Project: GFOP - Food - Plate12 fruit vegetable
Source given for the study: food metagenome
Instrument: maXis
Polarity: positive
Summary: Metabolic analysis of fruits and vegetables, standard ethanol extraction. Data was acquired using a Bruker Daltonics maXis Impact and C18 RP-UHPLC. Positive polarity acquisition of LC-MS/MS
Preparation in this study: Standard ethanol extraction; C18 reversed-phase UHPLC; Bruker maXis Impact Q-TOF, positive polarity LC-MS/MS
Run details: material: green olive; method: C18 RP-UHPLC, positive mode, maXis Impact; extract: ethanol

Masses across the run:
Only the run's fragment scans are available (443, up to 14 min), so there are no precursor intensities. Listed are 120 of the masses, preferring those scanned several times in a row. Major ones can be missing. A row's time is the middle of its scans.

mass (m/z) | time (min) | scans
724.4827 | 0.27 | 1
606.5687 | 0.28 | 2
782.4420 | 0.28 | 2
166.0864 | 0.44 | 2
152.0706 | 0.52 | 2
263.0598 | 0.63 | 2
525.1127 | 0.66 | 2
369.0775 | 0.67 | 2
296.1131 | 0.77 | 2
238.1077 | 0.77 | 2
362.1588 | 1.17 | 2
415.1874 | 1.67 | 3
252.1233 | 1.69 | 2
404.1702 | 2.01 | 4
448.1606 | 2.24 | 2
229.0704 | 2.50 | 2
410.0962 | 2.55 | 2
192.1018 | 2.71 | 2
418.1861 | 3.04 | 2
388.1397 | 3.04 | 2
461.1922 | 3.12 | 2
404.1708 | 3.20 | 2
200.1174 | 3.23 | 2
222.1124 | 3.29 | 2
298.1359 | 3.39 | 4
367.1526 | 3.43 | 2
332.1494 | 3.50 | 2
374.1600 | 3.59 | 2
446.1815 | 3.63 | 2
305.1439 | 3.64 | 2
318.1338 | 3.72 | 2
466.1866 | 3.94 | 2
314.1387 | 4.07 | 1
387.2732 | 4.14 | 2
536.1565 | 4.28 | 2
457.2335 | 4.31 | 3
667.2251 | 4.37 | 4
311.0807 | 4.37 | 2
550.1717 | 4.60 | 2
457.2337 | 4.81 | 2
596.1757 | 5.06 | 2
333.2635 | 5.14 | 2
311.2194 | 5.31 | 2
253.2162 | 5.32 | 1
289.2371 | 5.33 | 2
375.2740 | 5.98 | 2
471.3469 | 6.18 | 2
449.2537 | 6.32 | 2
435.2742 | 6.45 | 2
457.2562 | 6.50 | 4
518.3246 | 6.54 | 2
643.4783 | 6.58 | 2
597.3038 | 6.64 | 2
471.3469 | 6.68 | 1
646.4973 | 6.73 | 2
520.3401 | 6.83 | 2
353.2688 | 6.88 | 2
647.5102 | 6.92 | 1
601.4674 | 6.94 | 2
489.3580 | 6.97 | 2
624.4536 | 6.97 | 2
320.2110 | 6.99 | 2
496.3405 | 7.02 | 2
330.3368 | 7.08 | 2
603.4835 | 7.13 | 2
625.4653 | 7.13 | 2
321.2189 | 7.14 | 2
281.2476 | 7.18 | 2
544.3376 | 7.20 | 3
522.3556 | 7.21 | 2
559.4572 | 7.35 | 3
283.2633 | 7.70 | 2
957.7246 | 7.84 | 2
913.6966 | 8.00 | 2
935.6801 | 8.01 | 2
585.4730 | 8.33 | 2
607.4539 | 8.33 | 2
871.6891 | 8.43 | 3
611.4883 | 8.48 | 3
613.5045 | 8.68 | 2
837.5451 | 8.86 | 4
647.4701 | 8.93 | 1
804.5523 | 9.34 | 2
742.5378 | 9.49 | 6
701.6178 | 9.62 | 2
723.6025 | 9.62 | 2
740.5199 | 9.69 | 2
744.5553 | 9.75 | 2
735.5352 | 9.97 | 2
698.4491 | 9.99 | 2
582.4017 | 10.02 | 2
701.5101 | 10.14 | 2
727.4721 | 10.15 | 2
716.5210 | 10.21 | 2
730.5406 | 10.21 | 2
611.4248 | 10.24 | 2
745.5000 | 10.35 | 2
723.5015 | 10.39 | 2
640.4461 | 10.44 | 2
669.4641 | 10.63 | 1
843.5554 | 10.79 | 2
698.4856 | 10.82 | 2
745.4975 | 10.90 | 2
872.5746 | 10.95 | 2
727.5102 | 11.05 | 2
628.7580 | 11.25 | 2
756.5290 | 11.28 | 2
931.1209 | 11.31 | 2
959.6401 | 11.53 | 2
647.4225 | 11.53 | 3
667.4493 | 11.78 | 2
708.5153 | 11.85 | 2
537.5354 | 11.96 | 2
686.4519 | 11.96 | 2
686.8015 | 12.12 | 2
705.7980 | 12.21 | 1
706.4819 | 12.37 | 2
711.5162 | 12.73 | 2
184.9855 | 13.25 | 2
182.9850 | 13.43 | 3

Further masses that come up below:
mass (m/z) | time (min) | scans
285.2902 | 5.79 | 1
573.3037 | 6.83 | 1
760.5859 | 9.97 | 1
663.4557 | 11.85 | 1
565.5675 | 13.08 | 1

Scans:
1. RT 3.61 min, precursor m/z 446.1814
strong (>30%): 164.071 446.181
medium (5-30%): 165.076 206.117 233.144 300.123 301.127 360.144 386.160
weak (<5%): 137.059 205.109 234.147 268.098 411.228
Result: [M+H]+ of C23H27NO8; best candidate, uncertain: Dubiusine, COc1cc2c(cc1OC(=O)CC(C)O)C1C(OC2=O)C(OC(C)=O)C=C2CCN(C)C21.
Possible structures for C23H27NO8 [M+H]+ (probability):
  Dubiusine, COc1cc2c(cc1OC(=O)CC(C)O)C1C(OC2=O)C(OC(C)=O)C=C2CCN(C)C21, p=0.67
  none of these, p=0.33
Peak assignments:
  446.181: C23H28NO8+ (precursor)
  386.160: C21H24NO6+ (C2H4O2 lost)
  360.144: C19H22NO6+ (C4H6O2 lost)
  300.123: C17H18NO4+ (C6H10O4 lost)
  206.117: C12H16NO2+
  164.071: C9H10NO2+
  137.059: C8H9O2+

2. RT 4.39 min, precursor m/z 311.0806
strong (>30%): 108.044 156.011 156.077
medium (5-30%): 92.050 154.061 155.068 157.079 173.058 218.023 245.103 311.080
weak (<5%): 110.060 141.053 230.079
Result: [M+H]+ of C12H14N4O4S, probably Sulfadimethoxine, COc1cc(NS(=O)(=O)c2ccc(N)cc2)nc(OC)n1.
Possible structures for C12H14N4O4S [M+H]+ (probability):
  Sulfadimethoxine, COc1cc(NS(=O)(=O)c2ccc(N)cc2)nc(OC)n1, p=0.79
  sulphamoprine, COc1cc(OC)nc(NS(=O)(=O)c2ccc(N)cc2)n1, p=0.09
  Sulfadoxine, COc1ncnc(NS(=O)(=O)c2ccc(N)cc2)c1OC, p=0.05
  none of these, p=0.07
Peak assignments:
  311.080: C12H15N4O4S+ (precursor)
  245.103: C12H13N4O2+ (H2O2S lost)
  218.023: C6H8N3O4S+ (C6H7N lost)
  156.077: C6H10N3O2+ (C6H5NO2S lost)
  156.011: C6H6NO2S+ (C6H9N3O2 lost)
  154.061: C6H8N3O2+ (C6H7NO2S lost)
  108.044: C6H6NO+
  92.050: C6H6N+

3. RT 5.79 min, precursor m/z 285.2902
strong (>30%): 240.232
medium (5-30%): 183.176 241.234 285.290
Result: Likely N-[3-(Dimethylamino)propyl]dodecanamide, CCCCCCCCCCCC(=O)NCCCN(C)C or a close isomer (C17H36N2O, [M+H]+). Class: Fatty Acyls.
Peak assignments:
  285.290: C17H37N2O+ (precursor)
  240.232: C15H30NO+ (C2H7N lost)

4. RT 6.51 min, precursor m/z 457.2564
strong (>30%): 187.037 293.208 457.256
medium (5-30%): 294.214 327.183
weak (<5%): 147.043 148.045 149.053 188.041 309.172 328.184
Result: Ion C25H38NaO6+, likely [M+Na]+ of C25H38O6; structure open.
Peak assignments:
  457.256: C25H38NaO6+ (precursor)
  293.208: C16H30NaO3+ (C9H8O3 lost)
  187.037: C9H8NaO3+

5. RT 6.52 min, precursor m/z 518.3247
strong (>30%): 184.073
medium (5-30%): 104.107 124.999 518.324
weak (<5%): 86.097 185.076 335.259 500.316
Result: Fragments are those of a lysophosphatidylcholine. Mass fits LPC 18:3, C26H48NO7P, as [M+H]+.
Peak assignments:
  518.324: C26H49NO7P+ (precursor)
  184.073: C5H15NO4P+
  124.999: C2H6O4P+
  104.107: C5H14NO+

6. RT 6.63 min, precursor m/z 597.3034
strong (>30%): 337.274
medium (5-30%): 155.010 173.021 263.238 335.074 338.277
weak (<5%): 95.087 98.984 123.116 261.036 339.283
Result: Tentatively the lipid LPI 18:2 (C27H49O12P, [M+H]+).
Peak assignments:
  337.274: C21H37O3+
  335.074: C9H20O11P+
  263.238: C18H31O+
  261.036: C6H14O9P+
  173.021: C3H10O6P+
  155.010: C3H8O5P+

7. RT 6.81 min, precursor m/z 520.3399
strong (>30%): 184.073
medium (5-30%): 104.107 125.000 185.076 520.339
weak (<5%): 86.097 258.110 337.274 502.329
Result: LPC 18:2, C26H50NO7P, [M+H]+; lysophosphatidylcholine by its class-specific fragments.
Peak assignments:
  520.339: C26H51NO7P+ (precursor)
  502.329: C26H49NO6P+ (H2O lost)
  184.073: C5H15NO4P+
  125.000: C2H6O4P+
  104.107: C5H14NO+

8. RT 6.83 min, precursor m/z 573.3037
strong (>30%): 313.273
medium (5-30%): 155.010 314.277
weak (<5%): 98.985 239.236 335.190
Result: Probably LPI 16:0, C25H49O12P, as [M+H]+.
Peak assignments:
  313.273: C19H37O3+
  239.236: C16H31O+
  155.010: C3H8O5P+

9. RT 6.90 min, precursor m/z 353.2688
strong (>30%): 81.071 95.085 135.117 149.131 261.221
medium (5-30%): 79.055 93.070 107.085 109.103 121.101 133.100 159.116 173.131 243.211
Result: Lipid MG 18:3 (C21H36O4, [M+H]+); chains and positions are not fixed.
Peak assignments:
  261.221: C18H29O+ (C3H8O3 lost)
  243.211: C18H27+
  173.131: C13H17+
  159.116: C12H15+
  149.131: C11H17+
  135.117: C10H15+
  133.100: C10H13+
  121.101: C9H13+
  107.085: C8H11+
  95.085: C7H11+
  93.070: C7H9+
  81.071: C6H9+

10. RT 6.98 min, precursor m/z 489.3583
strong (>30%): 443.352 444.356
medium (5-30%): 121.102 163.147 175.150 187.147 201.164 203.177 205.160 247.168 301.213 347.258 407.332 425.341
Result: Tentatively Asiatic Acid, CC1CCC2(C(=O)O)CCC3(C)C(=CCC4C5(C)CC(O)C(O)C(C)(CO)C5CCC43C)C2C1C or a related isomer (C30H48O5, [M+H]+).
Possible structures for C30H48O5 [M+H]+ (probability):
  Asiatic Acid, CC1CCC2(C(=O)O)CCC3(C)C(=CCC4C5(C)CC(O)C(O)C(C)(CO)C5CCC43C)C2C1C, p=0.27
  bayogenin, CC1(C)CCC2(C(=O)O)CCC3(C)C(=CCC4C5(C)CC(O)C(O)C(C)(CO)C5CCC43C)C2C1, p=0.22
  euscaphic acid, CC1CCC2(C(=O)O)CCC3(C)C(=CCC4C5(C)CC(O)C(O)C(C)(C)C5CCC43C)C2C1(C)O, p=0.17
  CC1C(O)CC2(C(=O)O)CCC3(C)C(=CCC4C5(C)CC(O)C(O)C(C)(C)C5CCC43C)C2C1C, p=0.04
  none of these, p=0.30
Peak assignments:
  443.352: C29H47O3+ (CH2O2 lost)
  425.341: C29H45O2+ (CH2O2 + H2O lost)
  407.332: C29H43O+
  347.258: C22H35O3+ (C8H14O2 lost)
  247.168: C16H23O2+
  201.164: C15H21+
  187.147: C14H19+
  121.102: C9H13+

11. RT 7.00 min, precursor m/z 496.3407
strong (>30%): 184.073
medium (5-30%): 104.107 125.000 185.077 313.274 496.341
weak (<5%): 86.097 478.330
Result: lysophosphatidylcholine; LPC 16:0; C24H50NO7P; [M+H]+.
Peak assignments:
  496.341: C24H51NO7P+ (precursor)
  478.330: C24H49NO6P+ (H2O lost)
  313.274: C19H37O3+ (C5H14NO4P lost)
  184.073: C5H15NO4P+
  125.000: C2H6O4P+
  104.107: C5H14NO+

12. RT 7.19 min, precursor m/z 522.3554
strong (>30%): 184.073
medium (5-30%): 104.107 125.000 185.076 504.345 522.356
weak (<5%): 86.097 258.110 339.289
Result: Level 3: LPC 18:1 | C26H52NO7P | [M+H]+.
Peak assignments:
  522.356: C26H53NO7P+ (precursor)
  504.345: C26H51NO6P+ (H2O lost)
  339.289: C21H39O3+ (C5H14NO4P lost)
  184.073: C5H15NO4P+
  125.000: C2H6O4P+
  104.107: C5H14NO+

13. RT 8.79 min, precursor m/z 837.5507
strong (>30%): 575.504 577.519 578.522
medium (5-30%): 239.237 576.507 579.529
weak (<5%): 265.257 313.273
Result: Ion C43H82O13P+, likely [M+H]+ of C43H81O13P; structure open. Class: Glycerophospholipids.
Peak assignments:
  577.519: C37H69O4+
  575.504: C37H67O4+
  239.237: C16H31O+

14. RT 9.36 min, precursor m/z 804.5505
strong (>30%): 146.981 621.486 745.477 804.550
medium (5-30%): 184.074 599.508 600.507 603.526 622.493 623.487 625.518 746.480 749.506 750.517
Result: Tentatively the lipid PC 36:4 (C44H80NO8P, [M+Na]+).
Peak assignments:
  804.550: C44H80NNaO8P+ (precursor)
  749.506: C41H75NaO8P+ (C3H5N lost)
  745.477: C41H71NaO8P+ (C3H9N lost)
  600.507: C33H72NNaO4P+
  146.981: C2H5NaO4P+

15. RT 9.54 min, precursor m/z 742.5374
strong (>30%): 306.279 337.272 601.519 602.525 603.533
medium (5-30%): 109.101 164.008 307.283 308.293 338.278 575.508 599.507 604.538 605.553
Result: [M+H]+ of PE 36:3, C41H76NO8P (rule-based lipid annotation).
Peak assignments:
  603.533: C39H71O4+ (C2H6NO4P lost)
  601.519: C39H69O4+ (C2H8NO4P lost)
  337.272: C21H37O3+
  306.279: C20H36NO+
  109.101: C8H13+

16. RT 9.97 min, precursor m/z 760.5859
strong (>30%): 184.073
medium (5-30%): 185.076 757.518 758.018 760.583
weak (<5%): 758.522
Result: Fragments are those of a phosphatidylcholine. Mass fits PC 34:1, C42H82NO8P, as [M+H]+.
Peak assignments:
  760.583: C42H83NO8P+ (precursor)
  184.073: C5H15NO4P+

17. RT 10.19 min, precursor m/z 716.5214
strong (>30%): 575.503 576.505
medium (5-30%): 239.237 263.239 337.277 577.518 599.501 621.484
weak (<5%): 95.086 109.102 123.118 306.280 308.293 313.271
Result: Lipid: PE 34:2 (C39H74NO8P, [M+H]+).
Peak assignments:
  621.484: C34H70O7P+ (C5H5NO lost)
  577.518: C37H69O4+ (C2H6NO4P lost)
  575.503: C37H67O4+ (C2H8NO4P lost)
  306.280: C20H36NO+
  239.237: C16H31O+
  109.102: C8H13+

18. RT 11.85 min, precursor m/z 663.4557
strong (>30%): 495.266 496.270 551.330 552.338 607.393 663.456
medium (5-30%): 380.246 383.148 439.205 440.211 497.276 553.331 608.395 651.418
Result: Level 2: Tris(2,4-di-tert-butylphenyl)phosphate | C42H63O4P | [M+H]+ | c1(OP(=O)(Oc2ccc(C(C)(C)C)cc2C(C)(C)C)Oc2ccc(C(C)(C)C)cc2C(C)(C)C)ccc(C(C)(C)C)cc1C(C)(C)C. Class: Organic acids and derivatives / Organic phosphoric acids and derivatives.
Peak assignments:
  663.456: C42H64O4P+ (precursor)
  608.395: C38H57O4P+•
  607.393: C38H56O4P+ (C4H8 lost)
  552.338: C34H49O4P+•
  551.330: C34H48O4P+ (C8H16 lost)
  495.266: C30H40O4P+ (C12H24 lost)

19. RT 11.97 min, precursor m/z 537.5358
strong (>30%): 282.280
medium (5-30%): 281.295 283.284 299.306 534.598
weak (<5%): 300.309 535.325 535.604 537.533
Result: Tentatively N-[2-(hexadecanoylamino)ethyl]hexadecanamide, CCCCCCCCCCCCCCCC(=O)NCCNC(=O)CCCCCCCCCCCCCCC or a related isomer (C34H68N2O2, [M+H]+). Class: Fatty Acyls.
Peak assignments:
  537.533: C34H69N2O2+ (precursor)
  299.306: C18H39N2O+
  282.280: C18H36NO+
  281.295: C18H37N2+

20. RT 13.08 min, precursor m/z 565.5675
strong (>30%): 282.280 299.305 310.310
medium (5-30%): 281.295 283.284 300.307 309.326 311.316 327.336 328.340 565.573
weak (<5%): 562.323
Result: Tentatively N-[2-(hexadecanoylamino)ethyl]octadecanamide, CCCCCCCCCCCCCCCCCC(=O)NCCNC(=O)CCCCCCCCCCCCCCC or a related isomer (C36H72N2O2, [M+H]+).
Peak assignments:
  327.336: C20H43N2O+
  310.310: C20H40NO+
  309.326: C20H41N2+
  299.305: C18H39N2O+
  282.280: C18H36NO+
  281.295: C18H37N2+

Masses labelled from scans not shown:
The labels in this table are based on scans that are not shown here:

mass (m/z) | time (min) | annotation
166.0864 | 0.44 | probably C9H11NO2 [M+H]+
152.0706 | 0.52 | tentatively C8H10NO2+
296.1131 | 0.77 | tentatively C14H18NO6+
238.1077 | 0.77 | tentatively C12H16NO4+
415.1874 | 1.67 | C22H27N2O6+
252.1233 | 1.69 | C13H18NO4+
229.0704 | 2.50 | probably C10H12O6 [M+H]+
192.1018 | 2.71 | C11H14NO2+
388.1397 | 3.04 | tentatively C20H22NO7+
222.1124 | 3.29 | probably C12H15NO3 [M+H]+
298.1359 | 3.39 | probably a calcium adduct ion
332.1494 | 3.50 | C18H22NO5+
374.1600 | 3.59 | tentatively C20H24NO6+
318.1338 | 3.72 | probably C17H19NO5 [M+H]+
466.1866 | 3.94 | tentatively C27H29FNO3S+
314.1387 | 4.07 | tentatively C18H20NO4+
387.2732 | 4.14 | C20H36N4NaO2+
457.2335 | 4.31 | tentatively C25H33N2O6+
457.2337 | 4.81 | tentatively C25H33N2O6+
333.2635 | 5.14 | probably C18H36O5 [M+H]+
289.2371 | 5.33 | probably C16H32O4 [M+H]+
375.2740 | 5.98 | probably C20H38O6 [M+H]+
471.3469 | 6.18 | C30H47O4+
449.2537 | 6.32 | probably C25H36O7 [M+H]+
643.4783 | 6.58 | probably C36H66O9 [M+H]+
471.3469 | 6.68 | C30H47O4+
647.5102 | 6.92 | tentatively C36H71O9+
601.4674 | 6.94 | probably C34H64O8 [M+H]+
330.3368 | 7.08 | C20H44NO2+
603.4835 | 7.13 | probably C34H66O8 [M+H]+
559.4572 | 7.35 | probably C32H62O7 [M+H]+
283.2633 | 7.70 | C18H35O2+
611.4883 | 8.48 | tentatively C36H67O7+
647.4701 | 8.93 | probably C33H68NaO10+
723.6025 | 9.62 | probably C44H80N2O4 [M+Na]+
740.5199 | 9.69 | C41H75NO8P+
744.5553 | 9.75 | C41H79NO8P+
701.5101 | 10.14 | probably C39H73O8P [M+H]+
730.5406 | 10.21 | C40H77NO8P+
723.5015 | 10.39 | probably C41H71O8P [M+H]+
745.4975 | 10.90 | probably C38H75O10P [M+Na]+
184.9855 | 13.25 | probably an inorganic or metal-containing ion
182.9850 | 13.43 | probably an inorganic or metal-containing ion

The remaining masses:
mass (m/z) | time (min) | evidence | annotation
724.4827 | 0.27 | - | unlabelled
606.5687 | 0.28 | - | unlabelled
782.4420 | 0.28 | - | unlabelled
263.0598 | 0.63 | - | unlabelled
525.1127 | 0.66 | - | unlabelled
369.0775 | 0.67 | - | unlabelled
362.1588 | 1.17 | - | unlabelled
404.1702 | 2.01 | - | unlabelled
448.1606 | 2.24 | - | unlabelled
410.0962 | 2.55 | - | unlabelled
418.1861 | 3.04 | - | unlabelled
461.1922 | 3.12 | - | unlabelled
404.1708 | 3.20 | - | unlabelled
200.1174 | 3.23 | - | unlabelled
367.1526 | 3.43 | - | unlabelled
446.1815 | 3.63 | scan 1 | tentatively Dubiusine, C23H27NO8 [M+H]+
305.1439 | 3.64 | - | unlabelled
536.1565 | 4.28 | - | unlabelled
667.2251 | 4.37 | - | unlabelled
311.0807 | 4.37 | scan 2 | likely Sulfadimethoxine, C12H14N4O4S [M+H]+, often an added standard
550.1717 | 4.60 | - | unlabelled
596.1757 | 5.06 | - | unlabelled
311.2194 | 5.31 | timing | probably [M+Na]+ of the molecule that gives 289.2371 (C16H32O4)
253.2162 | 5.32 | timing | probably [M+H-2H2O]+ of the molecule that gives 289.2371 (C16H32O4)
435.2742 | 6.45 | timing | probably [M+H]+ of the molecule that gives 457.2562 (C25H38O6)
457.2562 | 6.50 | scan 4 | probably C25H38O6 [M+Na]+
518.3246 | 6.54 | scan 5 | LPC 18:3, C26H48NO7P [M+H]+
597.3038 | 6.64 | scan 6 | tentatively LPI 18:2, C27H49O12P [M+H]+
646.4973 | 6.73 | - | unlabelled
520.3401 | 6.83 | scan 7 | LPC 18:2, C26H50NO7P [M+H]+
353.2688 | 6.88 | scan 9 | MG 18:3, C21H36O4 [M+H]+
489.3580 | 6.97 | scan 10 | tentatively Asiatic Acid or an isomer, C30H48O5 [M+H]+
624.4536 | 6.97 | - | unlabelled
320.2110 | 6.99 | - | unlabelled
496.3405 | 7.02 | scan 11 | LPC 16:0, C24H50NO7P [M+H]+
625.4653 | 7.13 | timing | probably [M+Na]+ of the molecule that gives 603.4835 (C34H66O8)
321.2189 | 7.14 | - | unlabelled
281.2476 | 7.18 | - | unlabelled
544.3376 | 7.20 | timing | probably [M+Na]+ of the molecule that gives 522.3556 (LPC 18:1)
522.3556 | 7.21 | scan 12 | LPC 18:1, C26H52NO7P [M+H]+
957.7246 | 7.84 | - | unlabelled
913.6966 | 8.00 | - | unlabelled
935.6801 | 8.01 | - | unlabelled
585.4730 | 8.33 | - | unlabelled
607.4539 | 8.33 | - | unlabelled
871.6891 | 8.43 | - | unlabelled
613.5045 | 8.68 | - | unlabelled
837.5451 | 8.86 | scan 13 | probably C43H81O13P [M+H]+
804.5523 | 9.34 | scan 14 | tentatively PC 36:4, C44H80NO8P [M+Na]+
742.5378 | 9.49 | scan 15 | PE 36:3, C41H76NO8P [M+H]+
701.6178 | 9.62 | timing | probably [M+H]+ of the molecule that gives 723.6025 (C44H80N2O4)
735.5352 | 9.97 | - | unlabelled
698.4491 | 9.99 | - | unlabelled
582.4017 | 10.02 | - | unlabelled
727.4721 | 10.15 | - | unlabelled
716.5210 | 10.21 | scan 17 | PE 34:2, C39H74NO8P [M+H]+
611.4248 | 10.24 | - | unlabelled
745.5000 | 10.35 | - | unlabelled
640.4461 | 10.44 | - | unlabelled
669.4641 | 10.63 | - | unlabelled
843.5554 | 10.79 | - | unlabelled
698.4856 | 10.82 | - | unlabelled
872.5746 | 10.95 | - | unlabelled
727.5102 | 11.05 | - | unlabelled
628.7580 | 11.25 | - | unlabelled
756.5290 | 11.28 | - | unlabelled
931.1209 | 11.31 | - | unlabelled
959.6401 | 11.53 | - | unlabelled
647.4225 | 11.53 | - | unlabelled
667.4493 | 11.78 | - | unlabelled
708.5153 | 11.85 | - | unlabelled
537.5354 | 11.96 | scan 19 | tentatively N-[2-(hexadecanoylamino)ethyl]hexadecanamide or an isomer, C34H68N2O2 [M+H]+, usually a lab contaminant
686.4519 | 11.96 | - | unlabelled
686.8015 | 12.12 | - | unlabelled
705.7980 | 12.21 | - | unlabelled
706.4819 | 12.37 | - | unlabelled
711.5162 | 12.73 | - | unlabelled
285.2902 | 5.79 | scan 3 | likely N-[3-(Dimethylamino)propyl]dodecanamide or an isomer, C17H36N2O [M+H]+, usually a lab contaminant
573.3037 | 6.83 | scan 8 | likely LPI 16:0, C25H49O12P [M+H]+
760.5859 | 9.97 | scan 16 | PC 34:1, C42H82NO8P [M+H]+
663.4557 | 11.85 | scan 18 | putatively Tris(2,4-di-tert-butylphenyl)phosphate, C42H63O4P [M+H]+, usually a lab contaminant
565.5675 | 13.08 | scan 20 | tentatively N-[2-(hexadecanoylamino)ethyl]octadecanamide or an isomer, C36H72N2O2 [M+H]+, usually a lab contaminant

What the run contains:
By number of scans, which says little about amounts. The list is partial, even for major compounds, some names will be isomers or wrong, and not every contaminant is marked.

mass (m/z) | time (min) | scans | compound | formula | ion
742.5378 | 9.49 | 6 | PE 36:3 | C41H76NO8P | [M+H]+
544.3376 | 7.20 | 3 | LPC 18:1 | C26H52NO7P | probably [M+Na]+
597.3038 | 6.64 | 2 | tentatively LPI 18:2 | C27H49O12P | [M+H]+
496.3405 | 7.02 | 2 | LPC 16:0 | C24H50NO7P | [M+H]+
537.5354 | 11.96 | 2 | tentatively N-[2-(hexadecanoylamino)ethyl]hexadecanamide or an isomer, usually a lab contaminant | C34H68N2O2 | [M+H]+
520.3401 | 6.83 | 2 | LPC 18:2 | C26H50NO7P | [M+H]+
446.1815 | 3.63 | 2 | tentatively Dubiusine | C23H27NO8 | [M+H]+
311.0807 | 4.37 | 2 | likely Sulfadimethoxine, often an added standard | C12H14N4O4S | [M+H]+
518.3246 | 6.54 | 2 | LPC 18:3 | C26H48NO7P | [M+H]+
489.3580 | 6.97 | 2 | tentatively Asiatic Acid or an isomer | C30H48O5 | [M+H]+
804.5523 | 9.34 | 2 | tentatively PC 36:4 | C44H80NO8P | [M+Na]+
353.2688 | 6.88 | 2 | MG 18:3 | C21H36O4 | [M+H]+
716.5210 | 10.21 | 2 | PE 34:2 | C39H74NO8P | [M+H]+
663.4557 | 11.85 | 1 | putatively Tris(2,4-di-tert-butylphenyl)phosphate, usually a lab contaminant | C42H63O4P | [M+H]+
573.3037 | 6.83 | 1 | likely LPI 16:0 | C25H49O12P | [M+H]+
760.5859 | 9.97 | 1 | PC 34:1 | C42H82NO8P | [M+H]+
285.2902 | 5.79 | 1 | likely N-[3-(Dimethylamino)propyl]dodecanamide or an isomer, usually a lab contaminant | C17H36N2O | [M+H]+
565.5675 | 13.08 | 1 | tentatively N-[2-(hexadecanoylamino)ethyl]octadecanamide or an isomer, usually a lab contaminant | C36H72N2O2 | [M+H]+